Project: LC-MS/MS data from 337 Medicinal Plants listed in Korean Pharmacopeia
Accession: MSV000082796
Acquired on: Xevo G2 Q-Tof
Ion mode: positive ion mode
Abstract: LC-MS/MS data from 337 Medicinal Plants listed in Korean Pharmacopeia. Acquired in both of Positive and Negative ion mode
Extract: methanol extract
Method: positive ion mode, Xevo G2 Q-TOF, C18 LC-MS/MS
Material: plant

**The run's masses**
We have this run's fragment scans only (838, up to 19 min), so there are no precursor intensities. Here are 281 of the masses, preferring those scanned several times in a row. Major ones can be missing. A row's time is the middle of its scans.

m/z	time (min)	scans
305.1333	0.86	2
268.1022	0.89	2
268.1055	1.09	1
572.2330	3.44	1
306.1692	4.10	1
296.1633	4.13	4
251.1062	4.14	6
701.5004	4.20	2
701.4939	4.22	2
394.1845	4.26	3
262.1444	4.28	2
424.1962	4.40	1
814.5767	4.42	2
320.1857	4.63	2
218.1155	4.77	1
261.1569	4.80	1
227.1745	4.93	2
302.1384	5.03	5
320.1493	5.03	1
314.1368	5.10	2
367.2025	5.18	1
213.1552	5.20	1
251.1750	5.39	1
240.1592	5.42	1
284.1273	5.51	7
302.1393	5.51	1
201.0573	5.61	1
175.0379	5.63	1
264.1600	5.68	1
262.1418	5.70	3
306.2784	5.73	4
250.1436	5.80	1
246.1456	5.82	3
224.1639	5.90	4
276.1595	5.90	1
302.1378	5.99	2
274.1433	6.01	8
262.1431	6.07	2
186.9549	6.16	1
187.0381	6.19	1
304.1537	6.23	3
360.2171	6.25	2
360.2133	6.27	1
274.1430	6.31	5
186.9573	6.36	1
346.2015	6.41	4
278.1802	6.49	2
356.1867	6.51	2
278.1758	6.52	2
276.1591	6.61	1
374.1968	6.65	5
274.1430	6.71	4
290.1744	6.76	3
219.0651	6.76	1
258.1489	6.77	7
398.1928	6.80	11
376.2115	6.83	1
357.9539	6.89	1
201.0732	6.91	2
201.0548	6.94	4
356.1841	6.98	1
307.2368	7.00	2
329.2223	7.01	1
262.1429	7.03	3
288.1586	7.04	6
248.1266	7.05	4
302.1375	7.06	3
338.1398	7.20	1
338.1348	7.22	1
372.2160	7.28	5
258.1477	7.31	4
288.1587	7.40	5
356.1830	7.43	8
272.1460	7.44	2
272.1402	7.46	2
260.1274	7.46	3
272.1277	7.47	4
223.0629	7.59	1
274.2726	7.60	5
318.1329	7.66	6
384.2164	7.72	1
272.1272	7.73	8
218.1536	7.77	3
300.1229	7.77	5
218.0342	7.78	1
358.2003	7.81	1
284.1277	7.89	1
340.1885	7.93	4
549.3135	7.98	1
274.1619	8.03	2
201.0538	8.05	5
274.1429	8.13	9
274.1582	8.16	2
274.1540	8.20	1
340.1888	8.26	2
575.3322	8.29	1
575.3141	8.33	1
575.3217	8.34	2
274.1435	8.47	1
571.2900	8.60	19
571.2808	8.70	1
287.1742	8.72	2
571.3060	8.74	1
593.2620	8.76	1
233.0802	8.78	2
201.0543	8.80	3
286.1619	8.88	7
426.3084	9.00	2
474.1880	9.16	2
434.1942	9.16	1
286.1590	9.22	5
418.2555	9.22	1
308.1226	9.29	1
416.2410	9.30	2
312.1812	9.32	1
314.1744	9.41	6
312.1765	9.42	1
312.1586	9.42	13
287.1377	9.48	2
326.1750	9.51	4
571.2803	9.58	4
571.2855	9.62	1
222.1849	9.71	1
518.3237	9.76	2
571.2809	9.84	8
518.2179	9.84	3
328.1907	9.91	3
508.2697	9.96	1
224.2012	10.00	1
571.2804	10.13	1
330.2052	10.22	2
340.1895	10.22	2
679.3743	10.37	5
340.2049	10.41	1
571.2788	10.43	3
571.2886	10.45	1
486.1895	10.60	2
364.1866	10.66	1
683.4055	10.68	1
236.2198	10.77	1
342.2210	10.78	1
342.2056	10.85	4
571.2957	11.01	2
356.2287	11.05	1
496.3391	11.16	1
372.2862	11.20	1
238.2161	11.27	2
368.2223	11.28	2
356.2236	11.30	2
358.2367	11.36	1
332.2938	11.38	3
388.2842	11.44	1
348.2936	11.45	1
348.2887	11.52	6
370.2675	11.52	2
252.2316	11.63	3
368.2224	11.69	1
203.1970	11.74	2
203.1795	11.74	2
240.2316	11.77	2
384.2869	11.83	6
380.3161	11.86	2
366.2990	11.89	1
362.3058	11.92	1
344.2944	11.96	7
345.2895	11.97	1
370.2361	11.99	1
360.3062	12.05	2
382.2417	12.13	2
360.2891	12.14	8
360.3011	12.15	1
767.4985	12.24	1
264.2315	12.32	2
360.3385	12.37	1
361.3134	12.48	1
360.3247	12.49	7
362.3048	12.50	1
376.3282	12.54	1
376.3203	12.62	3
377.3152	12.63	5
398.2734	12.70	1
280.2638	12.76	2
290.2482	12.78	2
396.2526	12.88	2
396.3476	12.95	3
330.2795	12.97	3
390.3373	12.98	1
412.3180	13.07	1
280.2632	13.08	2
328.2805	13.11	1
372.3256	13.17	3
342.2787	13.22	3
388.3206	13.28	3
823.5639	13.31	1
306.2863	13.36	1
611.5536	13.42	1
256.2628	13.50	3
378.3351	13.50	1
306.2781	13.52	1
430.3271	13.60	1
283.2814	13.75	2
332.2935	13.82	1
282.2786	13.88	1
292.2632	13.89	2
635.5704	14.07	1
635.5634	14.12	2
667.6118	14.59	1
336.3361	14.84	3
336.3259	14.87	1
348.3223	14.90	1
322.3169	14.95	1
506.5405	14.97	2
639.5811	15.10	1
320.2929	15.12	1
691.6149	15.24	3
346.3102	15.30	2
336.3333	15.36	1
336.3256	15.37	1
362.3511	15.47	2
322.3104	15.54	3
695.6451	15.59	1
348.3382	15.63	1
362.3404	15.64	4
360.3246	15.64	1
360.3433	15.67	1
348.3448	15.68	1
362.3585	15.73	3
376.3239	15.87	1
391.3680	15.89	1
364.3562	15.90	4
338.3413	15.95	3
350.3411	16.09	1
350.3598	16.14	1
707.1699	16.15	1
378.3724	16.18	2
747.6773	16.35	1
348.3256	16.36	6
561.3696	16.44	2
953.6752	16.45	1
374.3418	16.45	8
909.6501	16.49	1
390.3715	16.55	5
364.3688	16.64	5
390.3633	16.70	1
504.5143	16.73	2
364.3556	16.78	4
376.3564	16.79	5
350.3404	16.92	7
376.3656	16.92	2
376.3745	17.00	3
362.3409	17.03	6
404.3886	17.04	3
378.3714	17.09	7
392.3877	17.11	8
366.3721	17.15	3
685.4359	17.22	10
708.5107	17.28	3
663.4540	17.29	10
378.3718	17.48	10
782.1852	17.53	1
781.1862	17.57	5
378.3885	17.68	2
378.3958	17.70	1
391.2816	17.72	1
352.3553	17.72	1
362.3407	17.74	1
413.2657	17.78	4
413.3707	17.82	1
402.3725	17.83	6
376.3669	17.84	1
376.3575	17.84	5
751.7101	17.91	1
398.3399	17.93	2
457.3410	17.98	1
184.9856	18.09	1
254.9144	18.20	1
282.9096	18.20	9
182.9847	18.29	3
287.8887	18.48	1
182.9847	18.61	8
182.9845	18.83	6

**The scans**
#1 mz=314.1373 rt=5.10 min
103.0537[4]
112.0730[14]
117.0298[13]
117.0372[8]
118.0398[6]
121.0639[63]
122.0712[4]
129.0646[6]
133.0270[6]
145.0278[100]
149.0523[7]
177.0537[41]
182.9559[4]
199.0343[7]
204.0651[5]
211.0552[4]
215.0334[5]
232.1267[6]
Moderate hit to feruloyltyramine, COc1cc(C=CC(=O)NCCc2ccc(O)cc2)ccc1O; C18H19NO4 as [M+H]+. The formula is firmer than the structure. Compound class: Benzenoids > Phenols.
Peaks:
  103.0537 C8H7+
  121.0639 C8H9O+ (C10H11NO3 lost)
  145.0278 C9H5O2+ (C9H15NO2 lost)
  177.0537 C10H9O3+ (C8H11NO lost)

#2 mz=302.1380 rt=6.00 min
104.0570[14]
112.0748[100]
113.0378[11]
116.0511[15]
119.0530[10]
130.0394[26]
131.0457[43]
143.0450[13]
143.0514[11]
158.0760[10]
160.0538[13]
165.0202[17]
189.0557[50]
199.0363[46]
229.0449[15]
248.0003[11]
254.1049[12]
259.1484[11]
Likely O=C(C1OC1C=Cc1ccc2c(c1)OCO2)N1CCCCC1 (C17H19NO4, [M+H]+). Likely class: Benzodioxoles.
Peaks:
  112.0748 C6H10NO+ (C11H10O3 lost)
  113.0378 C9H5+ (C8H15NO4 lost)
  199.0363 C12H7O3+ (C5H13NO lost)
Chance of each structure for C17H19NO4 [M+H]+:
  83% O=C(C1OC1C=Cc1ccc2c(c1)OCO2)N1CCCCC1
  17% not listed

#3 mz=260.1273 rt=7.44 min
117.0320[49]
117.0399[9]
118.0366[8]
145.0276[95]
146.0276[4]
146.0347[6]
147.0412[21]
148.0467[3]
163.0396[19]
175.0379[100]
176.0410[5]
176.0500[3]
C15H17NO3, [M+H]+: Ilepcimide or an isomer (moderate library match). O=C(C=Cc1ccc2c(c1)OCO2)N1CCCCC1. Belongs to Cinnamic acids and derivatives.
Peaks:
  117.0320 C8H5O+ (C7H13NO2 lost)
  145.0276 C9H5O2+ (C6H13NO lost)
  175.0379 C10H7O3+ (C5H11N lost)

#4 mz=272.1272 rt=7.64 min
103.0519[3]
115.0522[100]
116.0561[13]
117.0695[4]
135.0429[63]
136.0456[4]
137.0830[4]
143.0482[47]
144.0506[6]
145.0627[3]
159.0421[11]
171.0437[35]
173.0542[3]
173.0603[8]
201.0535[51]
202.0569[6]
Putatively Piperyline (C16H17NO3, [M+H]+): O=C(C=CC=Cc1ccc2c(c1)OCO2)N1CCCC1.
Peaks:
  115.0522 C9H7+ (C7H11NO3 lost)
  117.0695 C9H9+ (C7H9NO3 lost)
  135.0429 C8H7O2+ (C8H11NO lost)
  143.0482 C10H7O+ (C6H11NO2 lost)
  145.0627 C10H9O+ (C6H9NO2 lost)
  159.0421 C10H7O2+ (C6H11NO lost)
  171.0437 C11H7O2+ (C5H11NO lost)
  201.0535 C12H9O3+ (C4H9N lost)

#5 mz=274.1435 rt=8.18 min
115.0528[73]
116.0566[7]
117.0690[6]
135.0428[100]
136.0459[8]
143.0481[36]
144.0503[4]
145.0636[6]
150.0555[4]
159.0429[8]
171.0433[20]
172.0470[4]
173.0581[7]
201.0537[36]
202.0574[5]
[M+H]+ of Piperlonguminine (C16H19NO3); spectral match. CC(C)CNC(=O)C=CC=Cc1ccc2c(c1)OCO2.
Peaks:
  115.0528 C9H7+ (C7H13NO3 lost)
  117.0690 C9H9+ (C7H11NO3 lost)
  135.0428 C8H7O2+ (C8H13NO lost)
  143.0481 C10H7O+ (C6H13NO2 lost)
  145.0636 C10H9O+ (C6H11NO2 lost)
  159.0429 C10H7O2+ (C6H13NO lost)
  171.0433 C11H7O2+ (C5H13NO lost)
  173.0581 C11H9O2+ (C5H11NO lost)
  201.0537 C12H9O3+ (C4H11N lost)

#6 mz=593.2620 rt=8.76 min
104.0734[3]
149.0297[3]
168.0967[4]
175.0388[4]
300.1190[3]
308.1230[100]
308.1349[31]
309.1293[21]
Likely Piperine, O=C(C=CC=Cc1ccc2c(c1)OCO2)N1CCCCC1 (C17H19NO3, [2M+Na]+). This ion alone may not settle the call.
Peaks:
  308.1230 C17H19NNaO3+

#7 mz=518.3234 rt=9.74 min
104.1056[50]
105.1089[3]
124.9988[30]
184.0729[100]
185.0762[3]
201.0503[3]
Level 3: LPC 18:3 | C26H48NO7P | [M+H]+. Double-bond position and branching are not determined.
Peaks:
  104.1056 C5H14NO+
  124.9988 C2H6O4P+
  184.0729 C5H15NO4P+

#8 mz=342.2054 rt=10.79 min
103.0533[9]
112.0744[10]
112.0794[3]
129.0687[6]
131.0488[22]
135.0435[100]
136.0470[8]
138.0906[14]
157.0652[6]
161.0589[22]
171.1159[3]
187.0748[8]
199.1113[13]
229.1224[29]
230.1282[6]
Level 2: Pipernonaline | C21H27NO3 | [M+H]+ | O=C(C=CCCCCC=Cc1ccc2c(c1)OCO2)N1CCCCC1. Compound class: Benzodioxoles.
Peaks:
  103.0533 C8H7+
  112.0744 C6H10NO+
  129.0687 C10H9+
  131.0488 C9H7O+
  135.0435 C8H7O2+
  138.0906 C8H12NO+
  157.0652 C11H9O+ (C10H19NO2 lost)
  161.0589 C10H9O2+ (C11H19NO lost)
  171.1159 C13H15+ (C8H13NO3 lost)
  187.0748 C12H11O2+ (C9H17NO lost)
  199.1113 C14H15O+ (C7H13NO2 lost)
  229.1224 C15H17O2+ (C6H11NO lost)

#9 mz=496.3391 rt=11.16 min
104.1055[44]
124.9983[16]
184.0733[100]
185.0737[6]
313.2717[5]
Fragments are those of a lysophosphatidylcholine. Mass fits LPC 16:0, C24H50NO7P, as [M+H]+.
Peaks:
  104.1055 C5H14NO+
  124.9983 C2H6O4P+
  313.2717 C19H37O3+ (C5H14NO4P lost)

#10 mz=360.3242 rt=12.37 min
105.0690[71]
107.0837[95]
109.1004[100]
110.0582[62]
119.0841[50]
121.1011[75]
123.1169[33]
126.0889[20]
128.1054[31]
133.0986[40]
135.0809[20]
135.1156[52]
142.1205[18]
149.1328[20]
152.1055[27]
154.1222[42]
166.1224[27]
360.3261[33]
Tentatively the lipid FA 20:4 amide of isobutylamine (C24H41NO, [M+H]+).
Peaks:
  105.0690 C8H9+
  107.0837 C8H11+
  109.1004 C8H13+
  110.0582 C6H8NO+
  119.0841 C9H11+
  121.1011 C9H13+
  123.1169 C9H15+
  128.1054 C7H14NO+
  135.0809 C9H11O+
  135.1156 C10H15+
  142.1205 C8H16NO+
  149.1328 C11H17+
  152.1055 C9H14NO+
  154.1222 C9H16NO+
  166.1224 C10H16NO+ (C14H26 lost)
  360.3261 precursor

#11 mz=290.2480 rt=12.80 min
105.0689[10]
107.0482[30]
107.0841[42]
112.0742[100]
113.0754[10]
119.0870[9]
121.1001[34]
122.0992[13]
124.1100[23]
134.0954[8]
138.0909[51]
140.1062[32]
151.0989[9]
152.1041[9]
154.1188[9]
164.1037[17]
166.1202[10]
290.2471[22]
Tentatively the lipid FA 14:3 amide of piperidine (C19H31NO, [M+H]+).
Peaks:
  105.0689 C8H9+ (C11H23NO lost)
  107.0482 C7H7O+ (C12H25N lost)
  107.0841 C8H11+ (C11H21NO lost)
  112.0742 C6H10NO+ (C13H22 lost)
  121.1001 C9H13+ (C10H19NO lost)
  124.1100 C8H14N+ (C11H18O lost)
  134.0954 C9H12N+ (C10H20O lost)
  138.0909 C8H12NO+ (C11H20 lost)
  140.1062 C8H14NO+ (C11H18 lost)
  166.1202 C10H16NO+ (C9H16 lost)
  290.2471 precursor

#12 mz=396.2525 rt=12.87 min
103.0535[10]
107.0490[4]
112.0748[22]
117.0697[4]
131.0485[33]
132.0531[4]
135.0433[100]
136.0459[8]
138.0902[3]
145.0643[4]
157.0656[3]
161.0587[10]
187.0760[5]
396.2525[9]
Putatively Piperchabamide c (C25H33NO3, [M+H]+): c1c(C=CCCCCCCC=CC=CC(=O)N2CCCCC2)ccc2c1OCO2 Chain isomers are possible.
Peaks:
  103.0535 C8H7+
  107.0490 C7H7O+
  112.0748 C6H10NO+
  117.0697 C9H9+
  131.0485 C9H7O+
  135.0433 C8H7O2+
  138.0902 C8H12NO+
  145.0643 C10H9O+
  161.0587 C10H9O2+
  396.2525 precursor

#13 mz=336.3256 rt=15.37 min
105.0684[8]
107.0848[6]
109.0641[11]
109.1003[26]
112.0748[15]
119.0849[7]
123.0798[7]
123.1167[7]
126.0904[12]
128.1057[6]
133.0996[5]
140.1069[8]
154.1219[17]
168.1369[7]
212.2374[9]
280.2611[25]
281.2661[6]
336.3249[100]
Probably FA 18:2 amide of isobutylamine, C22H41NO, as [M+H]+.
Peaks:
  105.0684 C8H9+
  107.0848 C8H11+
  109.0641 C7H9O+
  109.1003 C8H13+
  112.0748 C6H10NO+
  119.0849 C9H11+
  123.0798 C8H11O+
  123.1167 C9H15+
  126.0904 C7H12NO+
  128.1057 C7H14NO+
  133.0996 C10H13+
  140.1069 C8H14NO+ (C14H28 lost)
  154.1219 C9H16NO+ (C13H26 lost)
  168.1369 C10H18NO+ (C12H24 lost)
  212.2374 C14H30N+ (C8H12O lost)
  280.2611 C18H34NO+ (C4H8 lost)
  336.3249 precursor

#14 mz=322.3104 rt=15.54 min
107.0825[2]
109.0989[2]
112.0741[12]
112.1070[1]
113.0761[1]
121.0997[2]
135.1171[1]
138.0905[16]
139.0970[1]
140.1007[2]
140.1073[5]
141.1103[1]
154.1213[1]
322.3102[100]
Probably FA 16:1 amide of piperidine, C21H39NO, as [M+H]+.
Peaks:
  112.0741 C6H10NO+
  121.0997 C9H13+
  135.1171 C10H15+ (C11H25NO lost)
  138.0905 C8H12NO+ (C13H28 lost)
  140.1073 C8H14NO+ (C13H26 lost)
  154.1213 C9H16NO+ (C12H24 lost)
  322.3102 precursor

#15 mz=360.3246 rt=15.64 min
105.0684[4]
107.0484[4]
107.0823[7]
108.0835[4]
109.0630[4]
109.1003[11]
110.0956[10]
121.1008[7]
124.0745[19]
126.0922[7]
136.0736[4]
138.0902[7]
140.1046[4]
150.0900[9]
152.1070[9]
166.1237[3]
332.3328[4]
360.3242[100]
Probably FA 20:3 amide of pyrrolidine, C24H41NO, as [M+H]+.
Peaks:
  105.0684 C8H9+
  107.0484 C7H7O+
  109.0630 C7H9O+
  109.1003 C8H13+
  110.0956 C7H12N+
  121.1008 C9H13+
  124.0745 C7H10NO+
  136.0736 C8H10NO+
  138.0902 C8H12NO+
  150.0900 C9H12NO+
  152.1070 C9H14NO+
  360.3242 precursor

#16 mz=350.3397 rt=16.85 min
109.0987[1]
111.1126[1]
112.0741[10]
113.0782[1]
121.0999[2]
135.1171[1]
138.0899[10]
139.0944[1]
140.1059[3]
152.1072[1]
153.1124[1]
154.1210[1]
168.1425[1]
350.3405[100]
Tentatively the lipid FA 18:1 amide of piperidine (C23H43NO, [M+H]+).
Peaks:
  112.0741 C6H10NO+
  121.0999 C9H13+
  135.1171 C10H15+
  138.0899 C8H12NO+
  140.1059 C8H14NO+
  152.1072 C9H14NO+ (C14H30 lost)
  154.1210 C9H16NO+ (C14H28 lost)
  350.3405 precursor

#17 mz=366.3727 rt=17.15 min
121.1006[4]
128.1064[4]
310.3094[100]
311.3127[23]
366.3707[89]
Tentatively the lipid FA 22:1 amide of ethylamine (C24H47NO, [M+H]+).
Peaks:
  121.1006 C9H13+
  128.1064 C7H14NO+
  310.3094 C20H40NO+ (C4H8 lost)
  366.3707 precursor

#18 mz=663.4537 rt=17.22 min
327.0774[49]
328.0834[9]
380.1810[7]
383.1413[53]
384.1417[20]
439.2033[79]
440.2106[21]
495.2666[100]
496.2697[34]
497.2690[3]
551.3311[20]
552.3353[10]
Tentative: Tris(2,4-di-tert-butylphenyl)phosphate (C42H63O4P, [M+H]+), CC(C)(C)c1ccc(OP(=O)(Oc2ccc(C(C)(C)C)cc2C(C)(C)C)Oc2ccc(C(C)(C)C)cc2C(C)(C)C)c(C(C)(C)C)c1, or a close isomer. Compound class: Organic acids and derivatives > Organic phosphoric acids and derivatives.
Peaks:
  383.1413 C22H24O4P+
  439.2033 C26H32O4P+
  495.2666 C30H40O4P+ (C12H24 lost)

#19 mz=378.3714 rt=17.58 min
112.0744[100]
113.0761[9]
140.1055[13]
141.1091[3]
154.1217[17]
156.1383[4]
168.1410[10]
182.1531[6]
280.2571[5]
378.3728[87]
Tentatively the lipid FA 20:1 amide of piperidine (C25H47NO, [M+H]+).
Peaks:
  112.0744 C6H10NO+
  140.1055 C8H14NO+
  154.1217 C9H16NO+
  182.1531 C11H20NO+ (C14H28 lost)
  378.3728 precursor

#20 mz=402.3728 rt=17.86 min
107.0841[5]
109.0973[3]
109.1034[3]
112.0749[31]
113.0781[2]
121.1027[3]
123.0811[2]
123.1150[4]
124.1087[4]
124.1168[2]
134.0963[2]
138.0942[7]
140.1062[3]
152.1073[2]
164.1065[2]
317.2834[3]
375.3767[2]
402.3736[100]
Tentatively the lipid FA 22:3 amide of piperidine (C27H47NO, [M+H]+).
Peaks:
  107.0841 C8H11+
  112.0749 C6H10NO+
  123.1150 C9H15+
  134.0963 C9H12N+
  140.1062 C8H14NO+
  152.1073 C9H14NO+
  164.1065 C10H14NO+
  317.2834 C22H37O+ (C5H11N lost)
  402.3736 precursor

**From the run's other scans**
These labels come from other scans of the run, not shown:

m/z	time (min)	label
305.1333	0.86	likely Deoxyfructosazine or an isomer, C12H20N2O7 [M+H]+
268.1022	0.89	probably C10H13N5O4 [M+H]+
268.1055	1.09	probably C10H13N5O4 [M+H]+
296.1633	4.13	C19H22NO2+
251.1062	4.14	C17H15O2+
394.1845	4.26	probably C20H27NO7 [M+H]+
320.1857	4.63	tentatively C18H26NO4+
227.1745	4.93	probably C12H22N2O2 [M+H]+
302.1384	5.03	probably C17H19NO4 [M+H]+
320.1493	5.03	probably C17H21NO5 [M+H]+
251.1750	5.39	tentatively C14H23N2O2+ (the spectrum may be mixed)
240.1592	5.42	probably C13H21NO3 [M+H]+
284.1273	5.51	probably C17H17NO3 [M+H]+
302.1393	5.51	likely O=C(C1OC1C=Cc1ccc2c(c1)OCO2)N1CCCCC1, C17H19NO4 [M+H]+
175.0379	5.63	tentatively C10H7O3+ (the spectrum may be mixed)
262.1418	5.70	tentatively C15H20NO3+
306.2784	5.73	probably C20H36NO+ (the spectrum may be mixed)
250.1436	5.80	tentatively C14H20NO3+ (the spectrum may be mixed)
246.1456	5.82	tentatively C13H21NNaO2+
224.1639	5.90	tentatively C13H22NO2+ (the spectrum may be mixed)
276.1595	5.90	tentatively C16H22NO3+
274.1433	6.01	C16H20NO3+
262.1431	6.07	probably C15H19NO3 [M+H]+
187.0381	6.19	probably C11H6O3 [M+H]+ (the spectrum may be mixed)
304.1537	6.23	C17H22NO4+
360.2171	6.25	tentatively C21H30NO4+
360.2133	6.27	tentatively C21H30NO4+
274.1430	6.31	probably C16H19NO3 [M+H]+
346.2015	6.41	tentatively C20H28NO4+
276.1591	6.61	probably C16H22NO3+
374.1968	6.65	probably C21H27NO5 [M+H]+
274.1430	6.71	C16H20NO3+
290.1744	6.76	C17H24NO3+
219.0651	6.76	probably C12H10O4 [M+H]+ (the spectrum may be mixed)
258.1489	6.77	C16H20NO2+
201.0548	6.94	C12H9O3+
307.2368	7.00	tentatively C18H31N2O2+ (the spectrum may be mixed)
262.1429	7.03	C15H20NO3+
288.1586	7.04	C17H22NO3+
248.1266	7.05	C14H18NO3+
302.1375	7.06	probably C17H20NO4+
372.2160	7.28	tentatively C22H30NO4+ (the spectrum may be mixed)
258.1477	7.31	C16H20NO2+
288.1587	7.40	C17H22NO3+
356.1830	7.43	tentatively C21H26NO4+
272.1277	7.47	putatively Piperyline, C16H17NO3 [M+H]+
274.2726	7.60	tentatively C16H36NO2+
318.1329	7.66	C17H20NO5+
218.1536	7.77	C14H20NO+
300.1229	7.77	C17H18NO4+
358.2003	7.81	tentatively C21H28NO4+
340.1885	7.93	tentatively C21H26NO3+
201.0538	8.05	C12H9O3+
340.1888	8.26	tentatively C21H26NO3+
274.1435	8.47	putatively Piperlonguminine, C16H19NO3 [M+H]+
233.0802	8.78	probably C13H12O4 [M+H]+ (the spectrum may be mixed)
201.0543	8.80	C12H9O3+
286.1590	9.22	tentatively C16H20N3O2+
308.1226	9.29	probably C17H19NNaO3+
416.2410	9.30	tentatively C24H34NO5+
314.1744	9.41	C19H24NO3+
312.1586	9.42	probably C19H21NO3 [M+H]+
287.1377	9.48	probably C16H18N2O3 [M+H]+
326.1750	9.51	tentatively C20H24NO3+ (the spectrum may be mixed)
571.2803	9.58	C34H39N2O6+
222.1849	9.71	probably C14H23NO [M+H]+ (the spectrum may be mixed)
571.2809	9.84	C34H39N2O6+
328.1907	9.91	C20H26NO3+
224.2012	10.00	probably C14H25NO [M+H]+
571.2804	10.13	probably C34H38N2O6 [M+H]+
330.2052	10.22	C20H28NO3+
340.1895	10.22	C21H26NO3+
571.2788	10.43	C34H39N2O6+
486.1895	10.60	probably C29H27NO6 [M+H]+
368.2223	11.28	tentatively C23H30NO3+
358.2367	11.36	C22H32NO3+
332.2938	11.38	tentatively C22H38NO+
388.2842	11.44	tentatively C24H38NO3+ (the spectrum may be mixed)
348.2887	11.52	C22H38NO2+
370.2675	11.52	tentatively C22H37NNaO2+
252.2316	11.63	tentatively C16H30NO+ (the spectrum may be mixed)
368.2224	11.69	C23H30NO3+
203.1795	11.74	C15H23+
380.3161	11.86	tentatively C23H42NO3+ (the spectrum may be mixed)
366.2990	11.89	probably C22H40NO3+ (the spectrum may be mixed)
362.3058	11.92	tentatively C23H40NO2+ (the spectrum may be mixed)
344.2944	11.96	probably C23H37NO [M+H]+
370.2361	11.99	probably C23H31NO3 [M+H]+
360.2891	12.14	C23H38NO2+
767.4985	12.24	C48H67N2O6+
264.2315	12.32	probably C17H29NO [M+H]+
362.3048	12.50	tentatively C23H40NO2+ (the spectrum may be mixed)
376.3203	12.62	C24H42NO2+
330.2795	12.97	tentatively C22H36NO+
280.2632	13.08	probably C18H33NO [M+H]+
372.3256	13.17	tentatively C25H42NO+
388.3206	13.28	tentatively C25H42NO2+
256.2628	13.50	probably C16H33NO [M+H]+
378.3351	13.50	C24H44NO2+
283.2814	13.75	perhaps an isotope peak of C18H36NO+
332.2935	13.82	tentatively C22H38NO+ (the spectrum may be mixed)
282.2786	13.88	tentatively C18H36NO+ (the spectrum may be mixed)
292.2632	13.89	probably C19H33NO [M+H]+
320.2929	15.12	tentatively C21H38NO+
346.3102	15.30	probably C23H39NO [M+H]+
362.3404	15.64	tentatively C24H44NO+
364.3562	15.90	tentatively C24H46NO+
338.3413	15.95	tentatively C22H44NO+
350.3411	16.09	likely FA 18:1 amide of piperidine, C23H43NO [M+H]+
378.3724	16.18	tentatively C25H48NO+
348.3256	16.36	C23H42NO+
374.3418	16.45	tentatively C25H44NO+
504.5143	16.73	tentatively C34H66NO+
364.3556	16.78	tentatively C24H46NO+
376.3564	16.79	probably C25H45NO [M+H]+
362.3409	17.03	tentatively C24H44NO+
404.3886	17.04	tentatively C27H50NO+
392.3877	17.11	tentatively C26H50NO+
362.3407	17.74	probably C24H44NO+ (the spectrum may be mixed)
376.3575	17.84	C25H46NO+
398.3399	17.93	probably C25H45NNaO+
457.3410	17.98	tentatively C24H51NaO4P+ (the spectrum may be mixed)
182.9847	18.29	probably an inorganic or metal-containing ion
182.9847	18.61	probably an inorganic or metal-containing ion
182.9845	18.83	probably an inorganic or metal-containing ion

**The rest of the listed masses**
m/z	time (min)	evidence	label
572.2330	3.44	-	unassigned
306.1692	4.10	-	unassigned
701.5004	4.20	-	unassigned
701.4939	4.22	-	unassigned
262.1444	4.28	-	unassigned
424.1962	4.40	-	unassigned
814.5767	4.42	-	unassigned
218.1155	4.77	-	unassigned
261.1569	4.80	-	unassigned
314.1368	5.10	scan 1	tentatively feruloyltyramine or an isomer, C18H19NO4 [M+H]+
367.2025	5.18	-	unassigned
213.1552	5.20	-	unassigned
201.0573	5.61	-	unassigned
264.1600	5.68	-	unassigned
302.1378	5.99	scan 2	likely O=C(C1OC1C=Cc1ccc2c(c1)OCO2)N1CCCCC1, C17H19NO4 [M+H]+
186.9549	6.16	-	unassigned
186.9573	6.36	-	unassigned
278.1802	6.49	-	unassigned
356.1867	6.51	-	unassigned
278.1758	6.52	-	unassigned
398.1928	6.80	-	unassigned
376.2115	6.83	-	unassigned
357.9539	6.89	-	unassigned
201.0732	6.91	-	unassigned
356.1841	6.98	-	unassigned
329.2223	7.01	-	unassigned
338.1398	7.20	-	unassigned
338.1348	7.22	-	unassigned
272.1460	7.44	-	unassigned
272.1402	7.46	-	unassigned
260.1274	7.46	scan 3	tentatively Ilepcimide or an isomer, C15H17NO3 [M+H]+
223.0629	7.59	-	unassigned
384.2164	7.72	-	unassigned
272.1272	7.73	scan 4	putatively Piperyline, C16H17NO3 [M+H]+
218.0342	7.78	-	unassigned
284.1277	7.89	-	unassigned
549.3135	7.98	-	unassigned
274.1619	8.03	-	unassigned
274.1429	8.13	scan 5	putatively Piperlonguminine, C16H19NO3 [M+H]+
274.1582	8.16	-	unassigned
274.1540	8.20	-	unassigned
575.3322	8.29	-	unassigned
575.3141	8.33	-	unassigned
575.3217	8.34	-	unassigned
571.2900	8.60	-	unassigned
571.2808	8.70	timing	probably [2M+H]+ of the molecule that gives 593.2620 (likely Piperine)
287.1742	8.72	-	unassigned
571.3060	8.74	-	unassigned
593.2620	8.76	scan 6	likely Piperine, C17H19NO3 [2M+Na]+
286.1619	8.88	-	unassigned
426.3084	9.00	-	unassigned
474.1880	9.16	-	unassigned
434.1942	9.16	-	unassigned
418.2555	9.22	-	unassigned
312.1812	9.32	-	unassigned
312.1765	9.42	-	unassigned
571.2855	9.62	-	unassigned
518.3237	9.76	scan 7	LPC 18:3, C26H48NO7P [M+H]+
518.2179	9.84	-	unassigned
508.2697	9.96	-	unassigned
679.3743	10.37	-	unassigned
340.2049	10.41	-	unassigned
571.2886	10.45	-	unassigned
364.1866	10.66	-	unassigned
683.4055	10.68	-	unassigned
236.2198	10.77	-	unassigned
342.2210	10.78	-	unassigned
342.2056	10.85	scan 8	putatively Pipernonaline, C21H27NO3 [M+H]+
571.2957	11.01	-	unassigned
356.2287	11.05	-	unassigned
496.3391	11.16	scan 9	LPC 16:0, C24H50NO7P [M+H]+
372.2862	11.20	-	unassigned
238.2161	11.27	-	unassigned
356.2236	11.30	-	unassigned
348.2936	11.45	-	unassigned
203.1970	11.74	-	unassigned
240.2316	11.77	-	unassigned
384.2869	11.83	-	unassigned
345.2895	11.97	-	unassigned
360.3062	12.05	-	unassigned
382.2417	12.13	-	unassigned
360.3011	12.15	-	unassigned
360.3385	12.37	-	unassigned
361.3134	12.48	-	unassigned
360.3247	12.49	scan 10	tentatively FA 20:4 amide of isobutylamine, C24H41NO [M+H]+
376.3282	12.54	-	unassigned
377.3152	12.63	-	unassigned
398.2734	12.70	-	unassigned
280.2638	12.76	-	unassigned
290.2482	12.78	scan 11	tentatively FA 14:3 amide of piperidine, C19H31NO [M+H]+
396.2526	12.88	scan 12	putatively Piperchabamide c or an isomer, C25H33NO3 [M+H]+
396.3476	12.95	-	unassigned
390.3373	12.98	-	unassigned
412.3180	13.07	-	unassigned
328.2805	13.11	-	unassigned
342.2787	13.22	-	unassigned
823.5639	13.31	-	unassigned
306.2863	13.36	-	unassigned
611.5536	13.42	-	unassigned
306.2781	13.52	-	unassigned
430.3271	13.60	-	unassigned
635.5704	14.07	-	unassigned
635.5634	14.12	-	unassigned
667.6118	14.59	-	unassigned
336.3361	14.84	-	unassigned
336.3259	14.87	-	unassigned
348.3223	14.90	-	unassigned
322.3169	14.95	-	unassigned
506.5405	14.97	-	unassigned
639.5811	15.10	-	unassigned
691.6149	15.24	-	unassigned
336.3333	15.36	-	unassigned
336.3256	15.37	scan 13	likely FA 18:2 amide of isobutylamine, C22H41NO [M+H]+
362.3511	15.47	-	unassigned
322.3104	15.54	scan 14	likely FA 16:1 amide of piperidine, C21H39NO [M+H]+
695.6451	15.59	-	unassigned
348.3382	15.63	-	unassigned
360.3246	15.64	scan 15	likely FA 20:3 amide of pyrrolidine, C24H41NO [M+H]+
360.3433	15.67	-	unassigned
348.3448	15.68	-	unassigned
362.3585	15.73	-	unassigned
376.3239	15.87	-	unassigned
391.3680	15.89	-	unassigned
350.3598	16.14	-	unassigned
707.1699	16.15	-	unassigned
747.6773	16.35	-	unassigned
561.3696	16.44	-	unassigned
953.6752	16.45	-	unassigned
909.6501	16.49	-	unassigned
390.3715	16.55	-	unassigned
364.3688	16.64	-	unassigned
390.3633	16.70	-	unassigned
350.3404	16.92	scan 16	tentatively FA 18:1 amide of piperidine, C23H43NO [M+H]+
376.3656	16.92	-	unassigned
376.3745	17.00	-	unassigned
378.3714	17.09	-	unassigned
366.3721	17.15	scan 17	tentatively FA 22:1 amide of ethylamine, C24H47NO [M+H]+, usually a lab contaminant
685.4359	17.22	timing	probably [M+Na]+ of the molecule that gives 663.4540 (tentatively Tris(2,4-di-tert-butylphenyl)phosphate or an isomer), usually a lab contaminant
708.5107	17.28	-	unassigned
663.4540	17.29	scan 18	tentatively Tris(2,4-di-tert-butylphenyl)phosphate or an isomer, C42H63O4P [M+H]+, usually a lab contaminant
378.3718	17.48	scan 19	tentatively FA 20:1 amide of piperidine, C25H47NO [M+H]+, usually a lab contaminant
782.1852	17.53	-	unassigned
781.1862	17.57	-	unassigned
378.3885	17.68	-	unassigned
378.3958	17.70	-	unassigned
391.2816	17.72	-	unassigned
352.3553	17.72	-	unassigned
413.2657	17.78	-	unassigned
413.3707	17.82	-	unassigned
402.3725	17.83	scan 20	tentatively FA 22:3 amide of piperidine, C27H47NO [M+H]+
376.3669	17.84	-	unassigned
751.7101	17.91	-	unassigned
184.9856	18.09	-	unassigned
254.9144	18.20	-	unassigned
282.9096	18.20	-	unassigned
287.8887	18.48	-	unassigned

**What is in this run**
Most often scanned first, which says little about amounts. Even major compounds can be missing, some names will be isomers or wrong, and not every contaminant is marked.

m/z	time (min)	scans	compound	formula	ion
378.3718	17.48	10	tentatively FA 20:1 amide of piperidine, usually a lab contaminant	C25H47NO	[M+H]+
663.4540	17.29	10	tentatively Tris(2,4-di-tert-butylphenyl)phosphate or an isomer, usually a lab contaminant	C42H63O4P	[M+H]+
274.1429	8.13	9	putatively Piperlonguminine	C16H19NO3	[M+H]+
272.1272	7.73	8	putatively Piperyline	C16H17NO3	[M+H]+
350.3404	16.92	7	tentatively FA 18:1 amide of piperidine	C23H43NO	[M+H]+
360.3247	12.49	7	tentatively FA 20:4 amide of isobutylamine	C24H41NO	[M+H]+
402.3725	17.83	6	tentatively FA 22:3 amide of piperidine	C27H47NO	[M+H]+
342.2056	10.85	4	putatively Pipernonaline	C21H27NO3	[M+H]+
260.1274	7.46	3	tentatively Ilepcimide or an isomer	C15H17NO3	[M+H]+
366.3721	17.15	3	tentatively FA 22:1 amide of ethylamine, usually a lab contaminant	C24H47NO	[M+H]+
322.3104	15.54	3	likely FA 16:1 amide of piperidine	C21H39NO	[M+H]+
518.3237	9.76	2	LPC 18:3	C26H48NO7P	[M+H]+
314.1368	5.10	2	tentatively feruloyltyramine or an isomer	C18H19NO4	[M+H]+
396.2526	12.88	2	putatively Piperchabamide c or an isomer	C25H33NO3	[M+H]+
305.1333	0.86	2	likely Deoxyfructosazine or an isomer	C12H20N2O7	[M+H]+
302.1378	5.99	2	likely O=C(C1OC1C=Cc1ccc2c(c1)OCO2)N1CCCCC1	C17H19NO4	[M+H]+
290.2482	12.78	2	tentatively FA 14:3 amide of piperidine	C19H31NO	[M+H]+
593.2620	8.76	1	likely Piperine	C17H19NO3	[2M+Na]+
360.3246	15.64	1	likely FA 20:3 amide of pyrrolidine	C24H41NO	[M+H]+
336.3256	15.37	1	likely FA 18:2 amide of isobutylamine	C22H41NO	[M+H]+
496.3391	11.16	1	LPC 16:0	C24H50NO7P	[M+H]+